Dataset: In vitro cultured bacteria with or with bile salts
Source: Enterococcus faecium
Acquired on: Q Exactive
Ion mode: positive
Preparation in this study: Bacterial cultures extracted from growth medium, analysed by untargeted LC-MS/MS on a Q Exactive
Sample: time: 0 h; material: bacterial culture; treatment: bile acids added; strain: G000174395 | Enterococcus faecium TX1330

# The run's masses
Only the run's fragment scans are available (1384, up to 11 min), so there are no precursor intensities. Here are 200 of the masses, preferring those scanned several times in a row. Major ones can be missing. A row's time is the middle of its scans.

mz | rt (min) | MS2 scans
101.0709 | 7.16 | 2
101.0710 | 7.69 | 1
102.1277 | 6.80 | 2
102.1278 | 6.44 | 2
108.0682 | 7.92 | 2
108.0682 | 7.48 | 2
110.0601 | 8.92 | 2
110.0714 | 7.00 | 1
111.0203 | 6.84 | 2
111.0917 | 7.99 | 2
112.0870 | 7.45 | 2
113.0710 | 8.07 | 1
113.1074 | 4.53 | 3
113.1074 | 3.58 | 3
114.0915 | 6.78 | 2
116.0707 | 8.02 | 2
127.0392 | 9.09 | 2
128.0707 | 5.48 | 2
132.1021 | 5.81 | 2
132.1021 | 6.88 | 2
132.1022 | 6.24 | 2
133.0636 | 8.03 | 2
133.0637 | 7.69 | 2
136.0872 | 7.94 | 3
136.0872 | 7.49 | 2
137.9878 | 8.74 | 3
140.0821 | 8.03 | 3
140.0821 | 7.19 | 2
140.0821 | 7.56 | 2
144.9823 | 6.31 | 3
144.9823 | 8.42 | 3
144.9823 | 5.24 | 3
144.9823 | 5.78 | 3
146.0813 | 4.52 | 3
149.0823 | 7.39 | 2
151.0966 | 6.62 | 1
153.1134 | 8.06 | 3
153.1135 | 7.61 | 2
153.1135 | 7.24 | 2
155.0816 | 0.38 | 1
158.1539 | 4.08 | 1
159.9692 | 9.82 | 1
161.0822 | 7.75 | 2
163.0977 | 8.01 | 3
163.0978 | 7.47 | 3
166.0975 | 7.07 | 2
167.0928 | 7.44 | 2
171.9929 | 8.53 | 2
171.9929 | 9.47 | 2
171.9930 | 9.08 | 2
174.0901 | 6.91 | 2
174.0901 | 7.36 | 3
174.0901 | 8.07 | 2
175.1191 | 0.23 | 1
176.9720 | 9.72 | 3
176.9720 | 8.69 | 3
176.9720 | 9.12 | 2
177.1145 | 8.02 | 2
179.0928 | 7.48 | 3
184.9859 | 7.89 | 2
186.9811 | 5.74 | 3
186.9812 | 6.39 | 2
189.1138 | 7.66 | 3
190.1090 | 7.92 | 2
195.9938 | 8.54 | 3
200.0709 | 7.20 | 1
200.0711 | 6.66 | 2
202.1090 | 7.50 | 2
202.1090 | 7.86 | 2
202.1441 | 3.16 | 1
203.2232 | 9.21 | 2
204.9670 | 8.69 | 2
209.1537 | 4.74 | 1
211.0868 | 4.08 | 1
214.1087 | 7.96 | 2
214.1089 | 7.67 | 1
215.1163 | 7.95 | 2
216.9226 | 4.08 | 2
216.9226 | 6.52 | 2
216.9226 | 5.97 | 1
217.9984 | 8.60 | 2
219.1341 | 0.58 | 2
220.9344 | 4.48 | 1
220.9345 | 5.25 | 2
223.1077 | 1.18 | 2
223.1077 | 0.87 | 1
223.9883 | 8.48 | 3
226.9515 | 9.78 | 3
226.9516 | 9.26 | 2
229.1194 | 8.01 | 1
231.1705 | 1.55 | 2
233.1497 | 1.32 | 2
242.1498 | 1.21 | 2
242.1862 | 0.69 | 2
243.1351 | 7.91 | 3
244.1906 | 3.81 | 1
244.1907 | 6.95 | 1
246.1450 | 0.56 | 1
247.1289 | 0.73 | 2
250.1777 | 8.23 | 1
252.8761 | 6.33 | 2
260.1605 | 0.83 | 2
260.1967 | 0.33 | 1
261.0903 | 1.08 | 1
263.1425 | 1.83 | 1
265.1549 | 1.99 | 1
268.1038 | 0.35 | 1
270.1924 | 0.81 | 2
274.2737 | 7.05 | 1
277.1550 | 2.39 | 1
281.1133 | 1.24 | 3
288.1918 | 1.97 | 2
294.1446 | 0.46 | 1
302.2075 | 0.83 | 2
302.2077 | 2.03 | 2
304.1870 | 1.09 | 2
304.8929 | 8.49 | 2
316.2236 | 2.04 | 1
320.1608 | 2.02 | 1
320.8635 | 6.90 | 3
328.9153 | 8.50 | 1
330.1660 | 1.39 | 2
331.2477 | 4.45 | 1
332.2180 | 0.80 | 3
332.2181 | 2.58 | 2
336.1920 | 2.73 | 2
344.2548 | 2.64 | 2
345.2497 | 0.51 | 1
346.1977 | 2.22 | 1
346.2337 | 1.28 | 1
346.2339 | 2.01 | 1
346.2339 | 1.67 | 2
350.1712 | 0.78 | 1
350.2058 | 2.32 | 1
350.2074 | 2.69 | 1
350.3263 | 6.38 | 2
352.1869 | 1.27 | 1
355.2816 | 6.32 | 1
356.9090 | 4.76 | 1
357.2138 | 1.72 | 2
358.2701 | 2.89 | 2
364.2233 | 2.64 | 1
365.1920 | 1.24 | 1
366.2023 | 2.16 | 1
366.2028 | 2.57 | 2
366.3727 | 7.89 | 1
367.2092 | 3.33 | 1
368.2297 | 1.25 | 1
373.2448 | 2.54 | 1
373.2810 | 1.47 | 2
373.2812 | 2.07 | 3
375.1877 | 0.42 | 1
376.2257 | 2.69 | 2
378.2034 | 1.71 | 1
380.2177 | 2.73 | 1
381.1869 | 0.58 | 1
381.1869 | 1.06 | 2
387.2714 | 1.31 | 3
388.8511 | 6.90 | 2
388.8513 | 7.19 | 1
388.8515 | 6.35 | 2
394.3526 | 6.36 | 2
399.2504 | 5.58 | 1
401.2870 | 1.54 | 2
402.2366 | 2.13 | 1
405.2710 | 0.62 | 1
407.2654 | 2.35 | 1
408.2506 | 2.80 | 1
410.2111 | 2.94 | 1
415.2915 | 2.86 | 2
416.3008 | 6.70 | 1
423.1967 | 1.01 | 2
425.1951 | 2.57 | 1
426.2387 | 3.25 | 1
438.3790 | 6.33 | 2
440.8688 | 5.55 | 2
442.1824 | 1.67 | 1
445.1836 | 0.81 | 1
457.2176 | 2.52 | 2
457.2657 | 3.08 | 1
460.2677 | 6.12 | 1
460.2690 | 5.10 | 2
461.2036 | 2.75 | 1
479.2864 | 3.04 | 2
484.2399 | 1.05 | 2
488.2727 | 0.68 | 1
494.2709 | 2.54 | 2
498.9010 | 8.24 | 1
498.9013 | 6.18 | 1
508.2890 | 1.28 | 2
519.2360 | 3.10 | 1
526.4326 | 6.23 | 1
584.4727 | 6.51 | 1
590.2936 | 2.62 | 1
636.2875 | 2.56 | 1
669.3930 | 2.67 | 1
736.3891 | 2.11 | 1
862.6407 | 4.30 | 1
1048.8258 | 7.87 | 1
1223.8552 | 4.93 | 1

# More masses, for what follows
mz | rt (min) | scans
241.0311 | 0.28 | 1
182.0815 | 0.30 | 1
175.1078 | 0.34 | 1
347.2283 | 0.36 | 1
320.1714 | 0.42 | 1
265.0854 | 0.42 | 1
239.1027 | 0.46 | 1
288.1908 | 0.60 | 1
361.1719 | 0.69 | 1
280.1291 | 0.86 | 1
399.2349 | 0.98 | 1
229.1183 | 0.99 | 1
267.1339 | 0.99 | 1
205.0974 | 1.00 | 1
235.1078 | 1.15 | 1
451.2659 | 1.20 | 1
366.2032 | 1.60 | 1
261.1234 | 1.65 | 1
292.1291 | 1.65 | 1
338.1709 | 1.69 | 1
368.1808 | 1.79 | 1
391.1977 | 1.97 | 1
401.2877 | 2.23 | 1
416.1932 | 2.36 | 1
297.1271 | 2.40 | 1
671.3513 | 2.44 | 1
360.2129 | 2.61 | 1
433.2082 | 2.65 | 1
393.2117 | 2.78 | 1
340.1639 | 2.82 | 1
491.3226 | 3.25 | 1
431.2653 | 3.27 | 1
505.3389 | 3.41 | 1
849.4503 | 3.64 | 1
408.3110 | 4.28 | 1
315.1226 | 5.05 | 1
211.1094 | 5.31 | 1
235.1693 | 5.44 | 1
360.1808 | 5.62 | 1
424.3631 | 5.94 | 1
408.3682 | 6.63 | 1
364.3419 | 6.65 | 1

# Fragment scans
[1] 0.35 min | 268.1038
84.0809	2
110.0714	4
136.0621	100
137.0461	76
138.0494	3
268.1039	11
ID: [M+H]+ of C10H13N5O4, probably Adenosine, Nc1ncnc2c1ncn2C1OC(CO)C(O)C1O. Confidence 0.81.
Peak assignments: 268.1039 C10H14N5O4+ (precursor) | 137.0461 C5H5N4O+ | 136.0621 C5H6N5+ protonated adenine
Ranked candidates for C10H13N5O4 [M+H]+: Adenosine, Nc1ncnc2c1ncn2C1OC(CO)C(O)C1O (81%) | other (19%)

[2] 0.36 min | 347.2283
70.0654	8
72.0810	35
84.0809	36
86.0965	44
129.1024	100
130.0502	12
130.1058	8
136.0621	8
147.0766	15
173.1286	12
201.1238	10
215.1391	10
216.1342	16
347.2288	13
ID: [M+H]+ of C15H30N4O5; a weak lead is Lys-Ile-Ser, CCC(C)C(NC(=O)C(N)CCCCN)C(=O)NC(CO)C(=O)O or something close to it. Confidence 0.51. Class: Polypeptides.
Peak assignments: 347.2288 C15H31N4O5+ (precursor) | 216.1342 C9H18N3O3+ | 215.1391 C10H19N2O3+ | 201.1238 C9H17N2O3+ | 173.1286 C8H17N2O2+ | 147.0766 C5H11N2O3+ | 130.0502 C5H8NO3+ | 129.1024 C6H13N2O+ | 86.0965 C5H12N+ | 84.0809 C5H10N+ | 72.0810 C4H10N+ | 70.0654 C4H8N+

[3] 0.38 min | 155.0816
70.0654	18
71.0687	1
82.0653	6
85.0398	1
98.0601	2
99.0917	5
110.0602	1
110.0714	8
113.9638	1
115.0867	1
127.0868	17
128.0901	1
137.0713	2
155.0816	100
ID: Likely Cyclo-prolylglycine, O=C1NCC(=O)N2CCCC12 or a close isomer (C7H10N2O2, [M+H]+). Confidence 0.86. Class: Carboxylic acids and derivatives.
Peak assignments: 155.0816 C7H11N2O2+ (precursor) | 137.0713 C7H9N2O+ | 127.0868 C6H11N2O+ | 110.0602 C6H8NO+ | 99.0917 C5H11N2+ | 98.0601 C5H8NO+ | 82.0653 C5H8N+ | 70.0654 C4H8N+

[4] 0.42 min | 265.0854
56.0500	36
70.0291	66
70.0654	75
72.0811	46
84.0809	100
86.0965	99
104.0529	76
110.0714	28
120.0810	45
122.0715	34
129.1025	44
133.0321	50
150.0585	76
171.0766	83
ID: [M+H]+ of C9H16N2O5S; a weak lead is CSCCC(NC(=O)CC(N)C(=O)O)C(=O)O or something close to it. Confidence 0.51.
Peak assignments: 171.0766 C7H11N2O3+ | 150.0585 C5H12NO2S+ | 133.0321 C5H9O2S+ | 129.1025 C6H13N2O+ | 120.0810 C8H10N+ | 104.0529 C4H10NS+ | 86.0965 C5H12N+ | 84.0809 C5H10N+ | 72.0811 C4H10N+ | 70.0654 C4H8N+ | 70.0291 C3H4NO+ | 56.0500 C3H6N+
Ranked candidates for C9H16N2O5S [M+H]+: CSCCC(NC(=O)CC(N)C(=O)O)C(=O)O (38%) | Asp-Met, CSCCC(NC(=O)C(N)CC(=O)O)C(=O)O (13%) | Methionyl-Aspartate, CSCCC(N)C(=O)NC(CC(=O)O)C(=O)O (6%) | other (43%)

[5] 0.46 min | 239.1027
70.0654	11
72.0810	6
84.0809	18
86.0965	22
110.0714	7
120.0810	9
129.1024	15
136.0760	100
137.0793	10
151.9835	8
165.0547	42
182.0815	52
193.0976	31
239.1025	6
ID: Tentative: Gly-Tyr (C11H14N2O4, [M+H]+), NCC(=O)NC(Cc1ccc(O)cc1)C(=O)O, or a close isomer.
Peak assignments: 239.1025 C11H15N2O4+ (precursor) | 193.0976 C10H13N2O2+ | 182.0815 C9H12NO3+ | 165.0547 C9H9O3+ | 136.0760 C8H10NO+ | 120.0810 C8H10N+ | 86.0965 C5H12N+ | 84.0809 C5H10N+ | 72.0810 C4H10N+ | 70.0654 C4H8N+

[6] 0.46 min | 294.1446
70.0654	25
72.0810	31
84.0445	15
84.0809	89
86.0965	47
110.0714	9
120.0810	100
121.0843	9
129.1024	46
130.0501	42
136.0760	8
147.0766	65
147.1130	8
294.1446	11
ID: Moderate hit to Phe-Gln, C(N)(Cc1ccccc1)C(=O)NC(CCC(N)=O)C(=O)O; C14H19N3O4 as [M+H]+. The formula is firmer than the structure.
Peak assignments: 294.1446 C14H20N3O4+ (precursor) | 147.1130 C6H15N2O2+ | 147.0766 C5H11N2O3+ | 130.0501 C5H8NO3+ | 129.1024 C6H13N2O+ | 120.0810 C8H10N+ | 86.0965 C5H12N+ | 84.0809 C5H10N+ | 84.0445 C4H6NO+

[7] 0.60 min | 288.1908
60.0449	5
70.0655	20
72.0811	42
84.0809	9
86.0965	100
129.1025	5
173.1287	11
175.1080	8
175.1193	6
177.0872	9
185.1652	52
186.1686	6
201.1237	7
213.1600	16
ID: [M+H]+ of C13H25N3O4; a weak lead is Ile-Val-Gly, CCC(C)C(N)C(=O)NC(C(=O)NCC(=O)O)C(C)C or something close to it. Confidence 0.51. Class: Polypeptides.
Peak assignments: 213.1600 C11H21N2O2+ | 201.1237 C9H17N2O3+ | 185.1652 C10H21N2O+ | 177.0872 C6H13N2O4+ | 175.1080 C7H15N2O3+ | 173.1287 C8H17N2O2+ | 129.1025 C6H13N2O+ | 86.0965 C5H12N+ | 84.0809 C5H10N+ | 72.0811 C4H10N+ | 70.0655 C4H8N+ | 60.0449 C2H6NO+
Ranked candidates for C13H25N3O4 [M+H]+: Ile-Val-Gly, CCC(C)C(N)C(=O)NC(C(=O)NCC(=O)O)C(C)C (43%) | Val-Ile-Gly, CCC(C)C(NC(=O)C(N)C(C)C)C(=O)NCC(=O)O (4%) | other (53%)

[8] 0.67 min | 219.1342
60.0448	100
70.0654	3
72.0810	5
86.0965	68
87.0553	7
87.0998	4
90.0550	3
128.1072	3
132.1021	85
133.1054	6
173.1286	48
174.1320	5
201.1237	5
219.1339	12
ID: Level 2: Serylleucine | C9H18N2O4 | [M+H]+ | CC(C)CC(NC(=O)C(N)CO)C(=O)O Stereochemistry is not determined. Class: Organic acids and derivatives > Carboxylic acids and derivatives.
Peak assignments: 219.1339 C9H19N2O4+ (precursor) | 201.1237 C9H17N2O3+ | 173.1286 C8H17N2O2+ | 132.1021 C6H14NO2+ | 128.1072 C7H14NO+ | 90.0550 C3H8NO2+ | 87.0553 C3H7N2O+ | 86.0965 C5H12N+ | 72.0810 C4H10N+ | 70.0654 C4H8N+ | 60.0448 C2H6NO+

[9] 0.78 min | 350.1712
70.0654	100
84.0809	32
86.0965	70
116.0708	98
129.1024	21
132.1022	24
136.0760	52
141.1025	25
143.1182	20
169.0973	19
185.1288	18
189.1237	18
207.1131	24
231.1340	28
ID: [M+H]+ of C17H23N3O5; a weak lead is Ala-Tyr-Pro, CC(N)C(=O)NC(Cc1ccc(O)cc1)C(=O)N1CCCC1C(=O)O or something close to it. Confidence 0.51.
Peak assignments: 231.1340 C10H19N2O4+ | 207.1131 C11H15N2O2+ | 189.1237 C8H17N2O3+ | 185.1288 C9H17N2O2+ | 169.0973 C8H13N2O2+ | 143.1182 C7H15N2O+ | 141.1025 C7H13N2O+ | 136.0760 C8H10NO+ | 132.1022 C6H14NO2+ | 129.1024 C6H13N2O+ | 116.0708 C5H10NO2+ | 86.0965 C5H12N+ | 84.0809 C5H10N+ | 70.0654 C4H8N+
Ranked candidates for C17H23N3O5 [M+H]+: Ala-Tyr-Pro, CC(N)C(=O)NC(Cc1ccc(O)cc1)C(=O)N1CCCC1C(=O)O (11%) | Tyr-Ala-Pro, CC(NC(=O)C(N)Cc1ccc(O)cc1)C(=O)N1CCCC1C(=O)O (9%) | other (80%)

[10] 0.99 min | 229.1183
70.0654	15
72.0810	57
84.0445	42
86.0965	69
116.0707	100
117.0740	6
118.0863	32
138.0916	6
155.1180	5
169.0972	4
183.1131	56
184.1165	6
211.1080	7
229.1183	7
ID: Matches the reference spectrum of Pyroglutamylvaline. Formula C10H16N2O4, ion [M+H]+, structure CC(C)C(NC(=O)C1CCC(=O)N1)C(=O)O.
Peak assignments: 229.1183 C10H17N2O4+ (precursor) | 211.1080 C10H15N2O3+ | 183.1131 C9H15N2O2+ | 155.1180 C8H15N2O+ | 138.0916 C8H12NO+ | 118.0863 C5H12NO2+ | 116.0707 C5H10NO2+ | 86.0965 C5H12N+ | 84.0445 C4H6NO+ (piece *C1CCC(=O)N1) | 72.0810 C4H10N+ valine immonium | 70.0654 C4H8N+ pyrrolinium (proline/pyrrolidine immonium)

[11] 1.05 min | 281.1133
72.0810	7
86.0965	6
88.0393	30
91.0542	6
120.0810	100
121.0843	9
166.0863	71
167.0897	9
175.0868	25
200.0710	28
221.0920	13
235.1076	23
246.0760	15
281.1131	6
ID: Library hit: Asp-Phe; C13H16N2O5; [M+H]+; NC(CC(=O)O)C(O)=NC(Cc1ccccc1)C(=O)O. Class: Organic acids and derivatives / Carboxylic acids and derivatives.
Peak assignments: 281.1131 C13H17N2O5+ (precursor) | 246.0760 C13H12NO4+ | 235.1076 C12H15N2O3+ | 221.0920 C11H13N2O3+ (piece *C(N)C(O)=NC(Cc1ccccc1)C(=O)O) | 200.0710 C12H10NO2+ | 175.0868 C10H11N2O+ | 166.0863 C9H12NO2+ | 120.0810 C8H10N+ phenylalanine immonium | 91.0542 C7H7+ benzyl/tropylium | 88.0393 C3H6NO2+

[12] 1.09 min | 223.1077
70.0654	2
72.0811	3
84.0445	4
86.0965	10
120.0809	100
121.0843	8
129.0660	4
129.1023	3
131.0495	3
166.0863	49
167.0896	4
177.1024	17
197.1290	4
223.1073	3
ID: C11H14N2O3, seen as [M+H]+. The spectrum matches Glycyl-L-phenylalanine, NCC(=O)NC(Cc1ccccc1)C(=O)O (MSI level 2). Belongs to Organic acids and derivatives / Carboxylic acids and derivatives.
Peak assignments: 223.1073 C11H15N2O3+ (precursor) | 177.1024 C10H13N2O+ | 166.0863 C9H12NO2+ (piece *NC(Cc1ccccc1)C(=O)O) | 131.0495 C9H7O+ | 120.0809 C8H10N+ phenylalanine immonium

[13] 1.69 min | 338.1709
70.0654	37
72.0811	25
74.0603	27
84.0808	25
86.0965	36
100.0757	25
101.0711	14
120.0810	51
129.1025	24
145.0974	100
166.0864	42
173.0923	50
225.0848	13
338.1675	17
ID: [M+H]+ of C16H23N3O5; a weak lead is Thr-Ala-Phe, CC(NC(=O)C(N)C(C)O)C(=O)NC(Cc1ccccc1)C(=O)O or something close to it. Confidence 0.52.
Peak assignments: 338.1675 C16H24N3O5+ (precursor) | 173.0923 C7H13N2O3+ | 166.0864 C9H12NO2+ | 145.0974 C6H13N2O2+ | 129.1025 C6H13N2O+ | 120.0810 C8H10N+ | 101.0711 C4H9N2O+ | 100.0757 C5H10NO+ | 86.0965 C5H12N+ | 84.0808 C5H10N+ | 74.0603 C3H8NO+ | 72.0811 C4H10N+ | 70.0654 C4H8N+
Ranked candidates for C16H23N3O5 [M+H]+: Thr-Ala-Phe, CC(NC(=O)C(N)C(C)O)C(=O)NC(Cc1ccccc1)C(=O)O (27%) | Ala-Thr-Phe, CC(N)C(=O)NC(C(=O)NC(Cc1ccccc1)C(=O)O)C(C)O (5%) | other (68%)

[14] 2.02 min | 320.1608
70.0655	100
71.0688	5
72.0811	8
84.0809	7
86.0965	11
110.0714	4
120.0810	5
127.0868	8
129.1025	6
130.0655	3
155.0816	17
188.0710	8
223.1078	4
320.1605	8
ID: [M+H]+ of C16H21N3O4; a weak lead is Pro-Gly-Phe, O=C(CNC(=O)C1CCCN1)NC(Cc1ccccc1)C(=O)O or something close to it. Confidence 0.66.
Peak assignments: 320.1605 C16H22N3O4+ (precursor) | 188.0710 C11H10NO2+ | 155.0816 C7H11N2O2+ | 129.1025 C6H13N2O+ | 127.0868 C6H11N2O+ | 120.0810 C8H10N+ | 86.0965 C5H12N+ | 84.0809 C5H10N+ | 72.0811 C4H10N+ | 70.0655 C4H8N+

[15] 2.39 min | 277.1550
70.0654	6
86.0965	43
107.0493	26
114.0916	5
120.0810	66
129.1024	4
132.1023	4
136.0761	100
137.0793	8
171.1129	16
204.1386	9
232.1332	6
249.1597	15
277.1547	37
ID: Formula C15H20N2O3, ion [M+H]+. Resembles Cyclo(Tyr-Leu) (c1cc(CC2NC(=O)C(CC(C)C)NC2=O)ccc1O) but not peak for peak; possibly an isomer.
Peak assignments: 277.1547 C15H21N2O3+ (precursor) | 249.1597 C14H21N2O2+ | 232.1332 C14H18NO2+ | 204.1386 C13H18NO+ | 171.1129 C8H15N2O2+ | 136.0761 C8H10NO+ | 114.0916 C6H12NO+ | 107.0493 C7H7O+ | 86.0965 C5H12N+

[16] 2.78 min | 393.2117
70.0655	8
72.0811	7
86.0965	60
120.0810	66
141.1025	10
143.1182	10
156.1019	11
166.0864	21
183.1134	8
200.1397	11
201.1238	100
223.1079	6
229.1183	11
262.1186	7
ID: [M+H]+ of C19H28N4O5; a weak lead is Asn-Ile-Phe, CCC(C)C(NC(=O)C(N)CC(N)=O)C(=O)NC(Cc1ccccc1)C(=O)O or something close to it. Confidence 0.51. Class: Polypeptides.
Peak assignments: 262.1186 C13H16N3O3+ | 229.1183 C10H17N2O4+ | 223.1079 C11H15N2O3+ | 201.1238 C9H17N2O3+ | 200.1397 C9H18N3O2+ | 183.1134 C9H15N2O2+ | 166.0864 C9H12NO2+ | 156.1019 C8H14NO2+ | 143.1182 C7H15N2O+ | 141.1025 C7H13N2O+ | 120.0810 C8H10N+ | 86.0965 C5H12N+ | 72.0811 C4H10N+ | 70.0655 C4H8N+

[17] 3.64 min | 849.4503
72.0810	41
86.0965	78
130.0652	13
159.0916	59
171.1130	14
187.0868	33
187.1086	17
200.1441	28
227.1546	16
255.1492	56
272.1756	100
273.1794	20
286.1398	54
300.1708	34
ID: [M+H]+ of C43H60N8O10; a weak lead is CCC(C)C(NC(=O)C(N)Cc1c[nH]c2ccccc12)C(=O)NC(CC(C)C)C(=O)NCC(=O)NC(CC(=O)O)C(=O)NC(C(=O)NC(Cc1ccccc1)C(=O)O)C(C)C or something close to it. Confidence 0.52. Class: Polypeptides.
Peak assignments: 300.1708 C17H22N3O2+ | 286.1398 C12H20N3O5+ | 272.1756 C16H22N3O+ | 255.1492 C16H19N2O+ | 227.1546 C15H19N2+ | 200.1441 C14H18N+ | 187.1086 C8H15N2O3+ | 187.0868 C11H11N2O+ | 171.1130 C8H15N2O2+ | 159.0916 C10H11N2+ | 130.0652 C9H8N+ | 86.0965 C5H12N+ | 72.0810 C4H10N+

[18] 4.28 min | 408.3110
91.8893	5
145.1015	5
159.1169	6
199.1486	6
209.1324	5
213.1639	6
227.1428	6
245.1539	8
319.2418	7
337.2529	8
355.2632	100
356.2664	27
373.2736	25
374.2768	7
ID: [M+NH4]+ of C24H38O4; a weak lead is 7alpha-hydroxy-3-oxo-5beta-cholan-24-oate, CC(CCC(=O)O)C1CCC2C3C(O)CC4CC(=O)CCC4(C)C3CCC12C or something close to it. Confidence 0.68. Class: Steroids and steroid derivatives.
Peak assignments: 373.2736 C24H37O3+ | 355.2632 C24H35O2+ | 337.2529 C24H33O+ | 319.2418 C24H31+ | 213.1639 C16H21+ | 209.1324 C16H17+ | 199.1486 C15H19+ | 159.1169 C12H15+ | 145.1015 C11H13+

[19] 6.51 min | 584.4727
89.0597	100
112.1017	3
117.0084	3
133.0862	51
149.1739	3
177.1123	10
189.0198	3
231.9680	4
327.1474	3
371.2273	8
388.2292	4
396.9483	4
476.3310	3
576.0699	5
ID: [M+NH4]+ of C30H62O9; a weak lead is CCCCCCCCCCCCCCOCCOCCOCCOCCOCCOCCOCCOCCO or something close to it. Confidence 0.59. Class: Organooxygen compounds.
Peak assignments: 371.2273 C16H35O9+ | 177.1123 C8H17O4+ | 133.0862 C6H13O3+ | 89.0597 C4H9O2+

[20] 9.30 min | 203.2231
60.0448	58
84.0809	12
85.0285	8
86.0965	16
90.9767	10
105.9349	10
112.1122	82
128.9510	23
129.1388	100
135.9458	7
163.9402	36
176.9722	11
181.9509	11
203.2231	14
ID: [M+H]+ of C10H26N4, probably Spermine, NCCCNCCCCNCCCN. Some main peaks are unassigned, so the spectrum may be mixed.

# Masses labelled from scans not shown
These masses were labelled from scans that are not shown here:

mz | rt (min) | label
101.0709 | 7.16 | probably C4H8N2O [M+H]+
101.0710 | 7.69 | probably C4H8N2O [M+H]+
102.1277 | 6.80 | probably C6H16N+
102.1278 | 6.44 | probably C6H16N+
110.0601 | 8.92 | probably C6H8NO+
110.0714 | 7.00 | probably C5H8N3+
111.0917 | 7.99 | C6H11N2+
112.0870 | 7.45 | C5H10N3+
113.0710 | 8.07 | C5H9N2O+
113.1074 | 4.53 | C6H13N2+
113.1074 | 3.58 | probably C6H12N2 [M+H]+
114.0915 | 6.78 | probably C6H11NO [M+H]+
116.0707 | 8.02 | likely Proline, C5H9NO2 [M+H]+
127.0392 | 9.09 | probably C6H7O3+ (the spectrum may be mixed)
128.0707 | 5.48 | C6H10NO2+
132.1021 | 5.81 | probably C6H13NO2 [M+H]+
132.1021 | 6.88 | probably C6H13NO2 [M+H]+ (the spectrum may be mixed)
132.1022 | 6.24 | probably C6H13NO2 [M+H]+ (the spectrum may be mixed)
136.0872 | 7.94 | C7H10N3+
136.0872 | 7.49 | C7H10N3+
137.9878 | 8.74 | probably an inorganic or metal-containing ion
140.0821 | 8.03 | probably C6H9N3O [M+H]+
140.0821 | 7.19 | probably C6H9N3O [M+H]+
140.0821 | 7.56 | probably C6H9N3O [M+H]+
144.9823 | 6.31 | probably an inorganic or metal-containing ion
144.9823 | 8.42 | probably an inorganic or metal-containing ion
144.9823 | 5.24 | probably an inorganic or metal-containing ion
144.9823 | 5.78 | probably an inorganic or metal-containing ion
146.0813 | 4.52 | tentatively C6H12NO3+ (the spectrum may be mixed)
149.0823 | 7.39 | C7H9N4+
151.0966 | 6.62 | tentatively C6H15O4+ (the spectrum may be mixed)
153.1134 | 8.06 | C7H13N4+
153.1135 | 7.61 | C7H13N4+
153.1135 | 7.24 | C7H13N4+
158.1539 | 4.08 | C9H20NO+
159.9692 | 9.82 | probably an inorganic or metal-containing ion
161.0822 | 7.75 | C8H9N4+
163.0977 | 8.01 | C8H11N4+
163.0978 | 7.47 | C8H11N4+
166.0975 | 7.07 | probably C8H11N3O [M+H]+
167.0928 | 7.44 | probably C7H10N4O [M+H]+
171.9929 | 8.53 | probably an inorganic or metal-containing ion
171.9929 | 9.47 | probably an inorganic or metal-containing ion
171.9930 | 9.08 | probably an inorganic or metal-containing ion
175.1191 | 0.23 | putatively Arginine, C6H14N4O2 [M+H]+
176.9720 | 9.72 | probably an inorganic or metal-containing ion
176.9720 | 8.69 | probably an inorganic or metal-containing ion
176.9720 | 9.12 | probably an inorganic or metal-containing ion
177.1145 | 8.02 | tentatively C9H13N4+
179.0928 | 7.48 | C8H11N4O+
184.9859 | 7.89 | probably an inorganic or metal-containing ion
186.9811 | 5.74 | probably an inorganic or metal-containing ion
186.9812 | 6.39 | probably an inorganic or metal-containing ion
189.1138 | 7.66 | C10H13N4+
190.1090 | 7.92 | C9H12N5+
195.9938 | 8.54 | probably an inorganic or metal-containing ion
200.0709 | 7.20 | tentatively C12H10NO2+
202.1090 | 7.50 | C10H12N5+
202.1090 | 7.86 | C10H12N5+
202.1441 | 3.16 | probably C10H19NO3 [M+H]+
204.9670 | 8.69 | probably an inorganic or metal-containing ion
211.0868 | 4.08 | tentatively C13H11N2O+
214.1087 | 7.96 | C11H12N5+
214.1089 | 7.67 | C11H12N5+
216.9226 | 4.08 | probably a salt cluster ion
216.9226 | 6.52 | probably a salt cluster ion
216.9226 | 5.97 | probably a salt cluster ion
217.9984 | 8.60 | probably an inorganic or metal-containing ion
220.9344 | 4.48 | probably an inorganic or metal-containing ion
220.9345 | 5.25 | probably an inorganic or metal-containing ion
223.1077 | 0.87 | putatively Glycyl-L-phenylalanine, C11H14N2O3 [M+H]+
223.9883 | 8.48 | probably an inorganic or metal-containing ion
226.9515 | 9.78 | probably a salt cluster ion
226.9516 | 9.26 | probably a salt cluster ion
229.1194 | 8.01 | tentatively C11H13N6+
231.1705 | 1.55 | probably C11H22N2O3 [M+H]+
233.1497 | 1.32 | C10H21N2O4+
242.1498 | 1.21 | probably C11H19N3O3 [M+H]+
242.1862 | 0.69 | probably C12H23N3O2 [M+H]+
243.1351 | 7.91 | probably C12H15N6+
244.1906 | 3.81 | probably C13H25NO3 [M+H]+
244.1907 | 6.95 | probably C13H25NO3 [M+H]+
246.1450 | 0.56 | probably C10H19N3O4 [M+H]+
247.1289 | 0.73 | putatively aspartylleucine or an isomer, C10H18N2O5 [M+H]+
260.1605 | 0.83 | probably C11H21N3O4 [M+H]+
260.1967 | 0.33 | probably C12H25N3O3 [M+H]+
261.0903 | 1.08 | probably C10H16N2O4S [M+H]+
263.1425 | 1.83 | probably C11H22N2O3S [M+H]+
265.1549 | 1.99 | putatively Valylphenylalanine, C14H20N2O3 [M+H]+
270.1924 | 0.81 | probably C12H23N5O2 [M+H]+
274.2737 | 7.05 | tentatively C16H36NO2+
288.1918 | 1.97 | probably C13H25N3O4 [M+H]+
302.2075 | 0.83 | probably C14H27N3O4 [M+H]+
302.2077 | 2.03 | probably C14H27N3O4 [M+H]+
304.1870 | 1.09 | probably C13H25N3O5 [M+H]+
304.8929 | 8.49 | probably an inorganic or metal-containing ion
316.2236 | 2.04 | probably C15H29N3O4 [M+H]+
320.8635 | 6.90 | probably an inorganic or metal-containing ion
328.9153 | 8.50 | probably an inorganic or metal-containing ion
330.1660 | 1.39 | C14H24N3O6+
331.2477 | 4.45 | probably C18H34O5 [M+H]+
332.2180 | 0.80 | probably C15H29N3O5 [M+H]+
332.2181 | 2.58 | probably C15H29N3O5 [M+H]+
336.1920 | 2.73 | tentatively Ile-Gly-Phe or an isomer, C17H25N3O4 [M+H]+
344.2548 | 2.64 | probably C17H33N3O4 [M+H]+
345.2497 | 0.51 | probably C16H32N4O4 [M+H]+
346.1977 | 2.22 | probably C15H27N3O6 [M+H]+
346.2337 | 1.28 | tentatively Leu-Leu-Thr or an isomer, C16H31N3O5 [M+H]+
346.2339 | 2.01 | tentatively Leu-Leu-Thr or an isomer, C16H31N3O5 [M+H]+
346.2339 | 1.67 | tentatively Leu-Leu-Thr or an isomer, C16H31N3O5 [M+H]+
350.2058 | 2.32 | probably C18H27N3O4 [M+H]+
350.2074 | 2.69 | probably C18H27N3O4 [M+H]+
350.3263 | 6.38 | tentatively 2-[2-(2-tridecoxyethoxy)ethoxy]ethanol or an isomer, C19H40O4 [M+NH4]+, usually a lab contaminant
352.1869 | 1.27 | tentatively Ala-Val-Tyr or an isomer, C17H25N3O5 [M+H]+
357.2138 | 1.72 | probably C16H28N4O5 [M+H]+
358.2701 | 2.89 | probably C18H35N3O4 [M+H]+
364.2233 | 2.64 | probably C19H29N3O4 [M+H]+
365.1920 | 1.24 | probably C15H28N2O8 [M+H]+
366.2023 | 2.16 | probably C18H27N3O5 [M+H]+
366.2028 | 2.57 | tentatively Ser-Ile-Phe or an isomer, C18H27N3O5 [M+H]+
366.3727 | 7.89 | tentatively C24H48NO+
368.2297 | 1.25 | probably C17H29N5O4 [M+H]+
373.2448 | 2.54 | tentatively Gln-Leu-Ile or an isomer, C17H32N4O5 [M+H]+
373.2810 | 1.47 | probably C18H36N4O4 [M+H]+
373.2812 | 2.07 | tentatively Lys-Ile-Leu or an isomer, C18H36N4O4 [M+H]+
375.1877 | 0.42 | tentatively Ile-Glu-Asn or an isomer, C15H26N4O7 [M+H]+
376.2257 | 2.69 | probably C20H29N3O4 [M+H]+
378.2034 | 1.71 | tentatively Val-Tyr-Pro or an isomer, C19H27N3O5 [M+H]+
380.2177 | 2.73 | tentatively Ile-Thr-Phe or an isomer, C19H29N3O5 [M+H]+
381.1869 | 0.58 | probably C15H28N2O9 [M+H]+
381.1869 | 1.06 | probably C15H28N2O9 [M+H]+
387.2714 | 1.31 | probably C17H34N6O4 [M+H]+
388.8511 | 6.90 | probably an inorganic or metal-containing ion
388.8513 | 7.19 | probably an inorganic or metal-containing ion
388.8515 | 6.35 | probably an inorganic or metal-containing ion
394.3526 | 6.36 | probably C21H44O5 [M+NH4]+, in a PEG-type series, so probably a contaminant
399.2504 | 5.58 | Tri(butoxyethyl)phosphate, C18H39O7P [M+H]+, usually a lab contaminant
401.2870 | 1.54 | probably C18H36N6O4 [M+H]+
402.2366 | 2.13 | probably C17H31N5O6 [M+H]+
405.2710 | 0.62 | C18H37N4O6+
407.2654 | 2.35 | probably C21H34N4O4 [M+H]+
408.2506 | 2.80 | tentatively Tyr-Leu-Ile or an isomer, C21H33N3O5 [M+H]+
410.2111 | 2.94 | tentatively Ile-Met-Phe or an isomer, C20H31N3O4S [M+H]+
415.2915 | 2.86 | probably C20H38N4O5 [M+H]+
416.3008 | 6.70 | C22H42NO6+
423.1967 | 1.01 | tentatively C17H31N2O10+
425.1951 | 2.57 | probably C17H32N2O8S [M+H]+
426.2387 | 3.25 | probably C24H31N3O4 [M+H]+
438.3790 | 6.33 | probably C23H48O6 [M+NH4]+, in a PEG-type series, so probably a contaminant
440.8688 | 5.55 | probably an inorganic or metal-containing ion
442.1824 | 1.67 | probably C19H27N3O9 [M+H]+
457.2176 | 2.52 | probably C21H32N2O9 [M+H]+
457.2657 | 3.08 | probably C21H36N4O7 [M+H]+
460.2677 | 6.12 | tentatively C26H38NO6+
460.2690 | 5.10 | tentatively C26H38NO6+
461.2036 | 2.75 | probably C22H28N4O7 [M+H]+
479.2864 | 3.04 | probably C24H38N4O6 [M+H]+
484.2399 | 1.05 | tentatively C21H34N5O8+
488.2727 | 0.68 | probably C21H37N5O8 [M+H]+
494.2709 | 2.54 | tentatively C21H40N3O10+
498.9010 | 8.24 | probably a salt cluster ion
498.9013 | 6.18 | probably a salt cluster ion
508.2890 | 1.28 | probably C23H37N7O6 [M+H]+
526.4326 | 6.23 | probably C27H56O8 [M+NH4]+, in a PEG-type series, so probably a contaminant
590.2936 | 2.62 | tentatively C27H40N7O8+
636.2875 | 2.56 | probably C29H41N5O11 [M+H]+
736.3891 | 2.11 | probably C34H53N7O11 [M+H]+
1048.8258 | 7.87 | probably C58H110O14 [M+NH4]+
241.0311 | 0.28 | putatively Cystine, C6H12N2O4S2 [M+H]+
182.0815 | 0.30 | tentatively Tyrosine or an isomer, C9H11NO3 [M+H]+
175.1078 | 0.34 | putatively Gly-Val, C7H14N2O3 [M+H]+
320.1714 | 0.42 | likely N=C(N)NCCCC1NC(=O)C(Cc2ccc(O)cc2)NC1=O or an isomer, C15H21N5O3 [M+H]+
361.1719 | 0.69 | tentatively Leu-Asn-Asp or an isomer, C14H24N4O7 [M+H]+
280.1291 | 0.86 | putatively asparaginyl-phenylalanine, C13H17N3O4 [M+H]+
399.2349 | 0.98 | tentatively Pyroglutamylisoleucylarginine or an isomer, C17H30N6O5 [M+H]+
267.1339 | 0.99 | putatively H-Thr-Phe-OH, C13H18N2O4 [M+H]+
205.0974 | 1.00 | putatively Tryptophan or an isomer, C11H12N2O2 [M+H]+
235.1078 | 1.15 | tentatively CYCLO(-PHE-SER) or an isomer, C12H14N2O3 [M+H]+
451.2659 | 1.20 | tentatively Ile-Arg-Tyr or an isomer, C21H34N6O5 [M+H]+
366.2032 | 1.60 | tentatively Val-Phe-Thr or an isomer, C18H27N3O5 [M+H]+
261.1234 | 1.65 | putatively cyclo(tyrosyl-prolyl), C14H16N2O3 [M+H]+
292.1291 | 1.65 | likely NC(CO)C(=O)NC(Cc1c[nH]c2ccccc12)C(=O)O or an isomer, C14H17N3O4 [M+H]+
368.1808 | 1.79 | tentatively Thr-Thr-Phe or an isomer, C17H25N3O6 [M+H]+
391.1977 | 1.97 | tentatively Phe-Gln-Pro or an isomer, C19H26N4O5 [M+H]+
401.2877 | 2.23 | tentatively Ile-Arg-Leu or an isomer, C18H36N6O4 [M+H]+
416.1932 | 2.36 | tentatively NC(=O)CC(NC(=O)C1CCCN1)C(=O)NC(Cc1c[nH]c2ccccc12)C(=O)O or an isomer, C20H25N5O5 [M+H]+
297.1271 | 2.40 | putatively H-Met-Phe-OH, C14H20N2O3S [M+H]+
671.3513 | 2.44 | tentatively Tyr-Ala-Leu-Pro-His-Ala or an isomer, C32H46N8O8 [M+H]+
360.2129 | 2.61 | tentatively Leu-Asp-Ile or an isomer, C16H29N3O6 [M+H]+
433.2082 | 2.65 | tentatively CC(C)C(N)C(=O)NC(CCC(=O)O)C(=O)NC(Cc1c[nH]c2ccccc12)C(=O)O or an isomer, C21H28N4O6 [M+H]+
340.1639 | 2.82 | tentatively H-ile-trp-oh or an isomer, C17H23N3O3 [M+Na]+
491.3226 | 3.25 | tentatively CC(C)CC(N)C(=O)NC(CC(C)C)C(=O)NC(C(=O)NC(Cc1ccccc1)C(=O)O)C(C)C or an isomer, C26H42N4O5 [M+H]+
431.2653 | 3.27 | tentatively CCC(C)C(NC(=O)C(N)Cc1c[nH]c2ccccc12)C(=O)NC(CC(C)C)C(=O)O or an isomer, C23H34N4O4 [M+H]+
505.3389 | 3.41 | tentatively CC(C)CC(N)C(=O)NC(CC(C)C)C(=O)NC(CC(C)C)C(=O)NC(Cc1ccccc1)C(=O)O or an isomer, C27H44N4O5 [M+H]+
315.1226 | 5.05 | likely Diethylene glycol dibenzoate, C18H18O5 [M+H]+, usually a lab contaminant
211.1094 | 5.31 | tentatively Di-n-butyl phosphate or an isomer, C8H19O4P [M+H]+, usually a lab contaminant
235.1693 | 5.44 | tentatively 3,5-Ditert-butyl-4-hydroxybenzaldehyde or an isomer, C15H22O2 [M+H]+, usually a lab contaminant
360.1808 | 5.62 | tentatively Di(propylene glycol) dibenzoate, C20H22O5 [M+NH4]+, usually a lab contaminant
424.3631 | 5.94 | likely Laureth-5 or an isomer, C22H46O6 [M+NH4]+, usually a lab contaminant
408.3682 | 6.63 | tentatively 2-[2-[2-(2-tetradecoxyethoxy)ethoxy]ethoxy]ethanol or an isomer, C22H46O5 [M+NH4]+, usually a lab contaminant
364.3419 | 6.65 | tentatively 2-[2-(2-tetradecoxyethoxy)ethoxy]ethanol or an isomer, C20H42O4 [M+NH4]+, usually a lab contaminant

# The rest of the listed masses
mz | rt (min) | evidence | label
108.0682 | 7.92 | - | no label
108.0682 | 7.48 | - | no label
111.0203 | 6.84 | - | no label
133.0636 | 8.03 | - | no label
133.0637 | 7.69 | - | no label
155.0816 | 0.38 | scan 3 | likely Cyclo-prolylglycine or an isomer, C7H10N2O2 [M+H]+
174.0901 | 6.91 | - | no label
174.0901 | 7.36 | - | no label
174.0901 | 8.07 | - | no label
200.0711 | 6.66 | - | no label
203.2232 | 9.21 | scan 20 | likely Spermine, C10H26N4 [M+H]+ (the spectrum may be mixed)
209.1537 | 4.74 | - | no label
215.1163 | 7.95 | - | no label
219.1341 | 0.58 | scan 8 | putatively Serylleucine or an isomer, C9H18N2O4 [M+H]+
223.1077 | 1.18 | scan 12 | putatively Glycyl-L-phenylalanine, C11H14N2O3 [M+H]+
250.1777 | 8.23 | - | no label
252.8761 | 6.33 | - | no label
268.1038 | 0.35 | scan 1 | likely Adenosine, C10H13N5O4 [M+H]+
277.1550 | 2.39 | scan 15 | tentatively Cyclo(Tyr-Leu) or an isomer, C15H20N2O3 [M+H]+
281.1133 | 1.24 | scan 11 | putatively Asp-Phe, C13H16N2O5 [M+H]+
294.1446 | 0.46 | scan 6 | tentatively Phe-Gln or an isomer, C14H19N3O4 [M+H]+
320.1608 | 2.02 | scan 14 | tentatively Pro-Gly-Phe or an isomer, C16H21N3O4 [M+H]+
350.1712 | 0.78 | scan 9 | tentatively Ala-Tyr-Pro or an isomer, C17H23N3O5 [M+H]+
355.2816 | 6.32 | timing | probably [M+Na]+ of the molecule that gives 350.3263 (tentatively 2-[2-(2-tridecoxyethoxy)ethoxy]ethanol or an isomer), usually a lab contaminant
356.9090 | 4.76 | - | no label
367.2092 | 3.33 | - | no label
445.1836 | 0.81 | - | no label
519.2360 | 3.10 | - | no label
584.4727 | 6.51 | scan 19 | tentatively CCCCCCCCCCCCCCOCCOCCOCCOCCOCCOCCOCCOCCO or an isomer, C30H62O9 [M+NH4]+, usually a lab contaminant
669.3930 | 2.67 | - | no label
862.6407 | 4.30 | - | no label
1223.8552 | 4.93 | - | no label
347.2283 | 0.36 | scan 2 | tentatively Lys-Ile-Ser or an isomer, C15H30N4O5 [M+H]+
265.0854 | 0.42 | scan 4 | tentatively CSCCC(NC(=O)CC(N)C(=O)O)C(=O)O or an isomer, C9H16N2O5S [M+H]+
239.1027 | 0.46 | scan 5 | tentatively Gly-Tyr or an isomer, C11H14N2O4 [M+H]+
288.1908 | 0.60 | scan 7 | tentatively Ile-Val-Gly or an isomer, C13H25N3O4 [M+H]+
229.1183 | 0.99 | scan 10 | putatively Pyroglutamylvaline, C10H16N2O4 [M+H]+
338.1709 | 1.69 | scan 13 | tentatively Thr-Ala-Phe or an isomer, C16H23N3O5 [M+H]+
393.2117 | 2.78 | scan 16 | tentatively Asn-Ile-Phe or an isomer, C19H28N4O5 [M+H]+
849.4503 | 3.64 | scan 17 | tentatively CCC(C)C(NC(=O)C(N)Cc1c[nH]c2ccccc12)C(=O)NC(CC(C)C)C(=O)NCC(=O)NC(CC(=O)O)C(=O)NC(C(=O)NC(Cc1ccccc1)C(=O)O)C(C)C or an isomer, C43H60N8O10 [M+H]+
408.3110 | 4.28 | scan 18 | tentatively 7alpha-hydroxy-3-oxo-5beta-cholan-24-oate or an isomer, C24H38O4 [M+NH4]+

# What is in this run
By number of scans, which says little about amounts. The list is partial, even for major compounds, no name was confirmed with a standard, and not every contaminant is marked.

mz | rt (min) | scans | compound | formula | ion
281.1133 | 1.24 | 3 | putatively Asp-Phe | C13H16N2O5 | [M+H]+
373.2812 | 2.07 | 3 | tentatively Lys-Ile-Leu or an isomer | C18H36N4O4 | [M+H]+
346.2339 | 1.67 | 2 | tentatively Leu-Leu-Thr or an isomer | C16H31N3O5 | [M+H]+
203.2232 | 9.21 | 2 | likely Spermine (the spectrum may be mixed) | C10H26N4 | [M+H]+
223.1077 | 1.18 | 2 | putatively Glycyl-L-phenylalanine | C11H14N2O3 | [M+H]+
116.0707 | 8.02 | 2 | likely Proline | C5H9NO2 | [M+H]+
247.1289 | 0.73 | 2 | putatively aspartylleucine or an isomer | C10H18N2O5 | [M+H]+
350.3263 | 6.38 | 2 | tentatively 2-[2-(2-tridecoxyethoxy)ethoxy]ethanol or an isomer, usually a lab contaminant | C19H40O4 | [M+NH4]+
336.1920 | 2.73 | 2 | tentatively Ile-Gly-Phe or an isomer | C17H25N3O4 | [M+H]+
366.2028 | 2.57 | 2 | tentatively Ser-Ile-Phe or an isomer | C18H27N3O5 | [M+H]+
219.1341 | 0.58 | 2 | putatively Serylleucine or an isomer | C9H18N2O4 | [M+H]+
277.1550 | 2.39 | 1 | tentatively Cyclo(Tyr-Leu) or an isomer | C15H20N2O3 | [M+H]+
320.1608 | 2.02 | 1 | tentatively Pro-Gly-Phe or an isomer | C16H21N3O4 | [M+H]+
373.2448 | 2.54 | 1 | tentatively Gln-Leu-Ile or an isomer | C17H32N4O5 | [M+H]+
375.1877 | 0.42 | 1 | tentatively Ile-Glu-Asn or an isomer | C15H26N4O7 | [M+H]+
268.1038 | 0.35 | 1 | likely Adenosine | C10H13N5O4 | [M+H]+
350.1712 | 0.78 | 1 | tentatively Ala-Tyr-Pro or an isomer | C17H23N3O5 | [M+H]+
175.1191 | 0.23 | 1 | putatively Arginine | C6H14N4O2 | [M+H]+
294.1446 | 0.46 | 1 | tentatively Phe-Gln or an isomer | C14H19N3O4 | [M+H]+
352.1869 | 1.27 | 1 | tentatively Ala-Val-Tyr or an isomer | C17H25N3O5 | [M+H]+
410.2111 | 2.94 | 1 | tentatively Ile-Met-Phe or an isomer | C20H31N3O4S | [M+H]+
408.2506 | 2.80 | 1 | tentatively Tyr-Leu-Ile or an isomer | C21H33N3O5 | [M+H]+
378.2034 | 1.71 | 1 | tentatively Val-Tyr-Pro or an isomer | C19H27N3O5 | [M+H]+
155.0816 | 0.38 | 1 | likely Cyclo-prolylglycine or an isomer | C7H10N2O2 | [M+H]+
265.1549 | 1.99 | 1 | putatively Valylphenylalanine | C14H20N2O3 | [M+H]+
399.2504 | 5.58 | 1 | Tri(butoxyethyl)phosphate, usually a lab contaminant | C18H39O7P | [M+H]+
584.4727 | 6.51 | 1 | tentatively CCCCCCCCCCCCCCOCCOCCOCCOCCOCCOCCOCCOCCO or an isomer, usually a lab contaminant | C30H62O9 | [M+NH4]+
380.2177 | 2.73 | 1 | tentatively Ile-Thr-Phe or an isomer | C19H29N3O5 | [M+H]+
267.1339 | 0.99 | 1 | putatively H-Thr-Phe-OH | C13H18N2O4 | [M+H]+
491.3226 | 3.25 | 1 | tentatively CC(C)CC(N)C(=O)NC(CC(C)C)C(=O)NC(C(=O)NC(Cc1ccccc1)C(=O)O)C(C)C or an isomer | C26H42N4O5 | [M+H]+
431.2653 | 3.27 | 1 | tentatively CCC(C)C(NC(=O)C(N)Cc1c[nH]c2ccccc12)C(=O)NC(CC(C)C)C(=O)O or an isomer | C23H34N4O4 | [M+H]+
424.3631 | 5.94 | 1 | likely Laureth-5 or an isomer, usually a lab contaminant | C22H46O6 | [M+NH4]+
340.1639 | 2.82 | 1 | tentatively H-ile-trp-oh or an isomer | C17H23N3O3 | [M+Na]+
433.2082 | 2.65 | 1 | tentatively CC(C)C(N)C(=O)NC(CCC(=O)O)C(=O)NC(Cc1c[nH]c2ccccc12)C(=O)O or an isomer | C21H28N4O6 | [M+H]+
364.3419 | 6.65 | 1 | tentatively 2-[2-(2-tetradecoxyethoxy)ethoxy]ethanol or an isomer, usually a lab contaminant | C20H42O4 | [M+NH4]+
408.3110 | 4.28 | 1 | tentatively 7alpha-hydroxy-3-oxo-5beta-cholan-24-oate or an isomer | C24H38O4 | [M+NH4]+
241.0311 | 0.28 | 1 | putatively Cystine | C6H12N2O4S2 | [M+H]+
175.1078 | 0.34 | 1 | putatively Gly-Val | C7H14N2O3 | [M+H]+
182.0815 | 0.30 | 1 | tentatively Tyrosine or an isomer | C9H11NO3 | [M+H]+
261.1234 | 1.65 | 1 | putatively cyclo(tyrosyl-prolyl) | C14H16N2O3 | [M+H]+
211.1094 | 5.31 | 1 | tentatively Di-n-butyl phosphate or an isomer, usually a lab contaminant | C8H19O4P | [M+H]+
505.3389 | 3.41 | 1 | tentatively CC(C)CC(N)C(=O)NC(CC(C)C)C(=O)NC(CC(C)C)C(=O)NC(Cc1ccccc1)C(=O)O or an isomer | C27H44N4O5 | [M+H]+
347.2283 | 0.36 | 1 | tentatively Lys-Ile-Ser or an isomer | C15H30N4O5 | [M+H]+
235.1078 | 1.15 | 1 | tentatively CYCLO(-PHE-SER) or an isomer | C12H14N2O3 | [M+H]+
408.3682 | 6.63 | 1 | tentatively 2-[2-[2-(2-tetradecoxyethoxy)ethoxy]ethoxy]ethanol or an isomer, usually a lab contaminant | C22H46O5 | [M+NH4]+
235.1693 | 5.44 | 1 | tentatively 3,5-Ditert-butyl-4-hydroxybenzaldehyde or an isomer, usually a lab contaminant | C15H22O2 | [M+H]+
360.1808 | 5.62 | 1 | tentatively Di(propylene glycol) dibenzoate, usually a lab contaminant | C20H22O5 | [M+NH4]+
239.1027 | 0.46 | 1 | tentatively Gly-Tyr or an isomer | C11H14N2O4 | [M+H]+
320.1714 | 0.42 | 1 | likely N=C(N)NCCCC1NC(=O)C(Cc2ccc(O)cc2)NC1=O or an isomer | C15H21N5O3 | [M+H]+
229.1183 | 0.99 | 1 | putatively Pyroglutamylvaline | C10H16N2O4 | [M+H]+
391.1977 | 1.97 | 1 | tentatively Phe-Gln-Pro or an isomer | C19H26N4O5 | [M+H]+
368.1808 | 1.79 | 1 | tentatively Thr-Thr-Phe or an isomer | C17H25N3O6 | [M+H]+
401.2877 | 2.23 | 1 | tentatively Ile-Arg-Leu or an isomer | C18H36N6O4 | [M+H]+
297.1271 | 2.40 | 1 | putatively H-Met-Phe-OH | C14H20N2O3S | [M+H]+
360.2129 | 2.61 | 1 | tentatively Leu-Asp-Ile or an isomer | C16H29N3O6 | [M+H]+
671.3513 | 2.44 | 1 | tentatively Tyr-Ala-Leu-Pro-His-Ala or an isomer | C32H46N8O8 | [M+H]+
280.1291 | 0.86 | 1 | putatively asparaginyl-phenylalanine | C13H17N3O4 | [M+H]+
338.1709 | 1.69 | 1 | tentatively Thr-Ala-Phe or an isomer | C16H23N3O5 | [M+H]+
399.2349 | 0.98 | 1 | tentatively Pyroglutamylisoleucylarginine or an isomer | C17H30N6O5 | [M+H]+
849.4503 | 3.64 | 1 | tentatively CCC(C)C(NC(=O)C(N)Cc1c[nH]c2ccccc12)C(=O)NC(CC(C)C)C(=O)NCC(=O)NC(CC(=O)O)C(=O)NC(C(=O)NC(Cc1ccccc1)C(=O)O)C(C)C or an isomer | C43H60N8O10 | [M+H]+
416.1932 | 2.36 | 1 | tentatively NC(=O)CC(NC(=O)C1CCCN1)C(=O)NC(Cc1c[nH]c2ccccc12)C(=O)O or an isomer | C20H25N5O5 | [M+H]+
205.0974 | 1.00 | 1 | putatively Tryptophan or an isomer | C11H12N2O2 | [M+H]+
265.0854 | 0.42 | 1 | tentatively CSCCC(NC(=O)CC(N)C(=O)O)C(=O)O or an isomer | C9H16N2O5S | [M+H]+
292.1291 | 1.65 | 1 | likely NC(CO)C(=O)NC(Cc1c[nH]c2ccccc12)C(=O)O or an isomer | C14H17N3O4 | [M+H]+
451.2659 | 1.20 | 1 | tentatively Ile-Arg-Tyr or an isomer | C21H34N6O5 | [M+H]+
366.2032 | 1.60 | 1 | tentatively Val-Phe-Thr or an isomer | C18H27N3O5 | [M+H]+
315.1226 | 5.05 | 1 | likely Diethylene glycol dibenzoate, usually a lab contaminant | C18H18O5 | [M+H]+
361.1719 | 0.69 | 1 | tentatively Leu-Asn-Asp or an isomer | C14H24N4O7 | [M+H]+
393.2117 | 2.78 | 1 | tentatively Asn-Ile-Phe or an isomer | C19H28N4O5 | [M+H]+
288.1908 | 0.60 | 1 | tentatively Ile-Val-Gly or an isomer | C13H25N3O4 | [M+H]+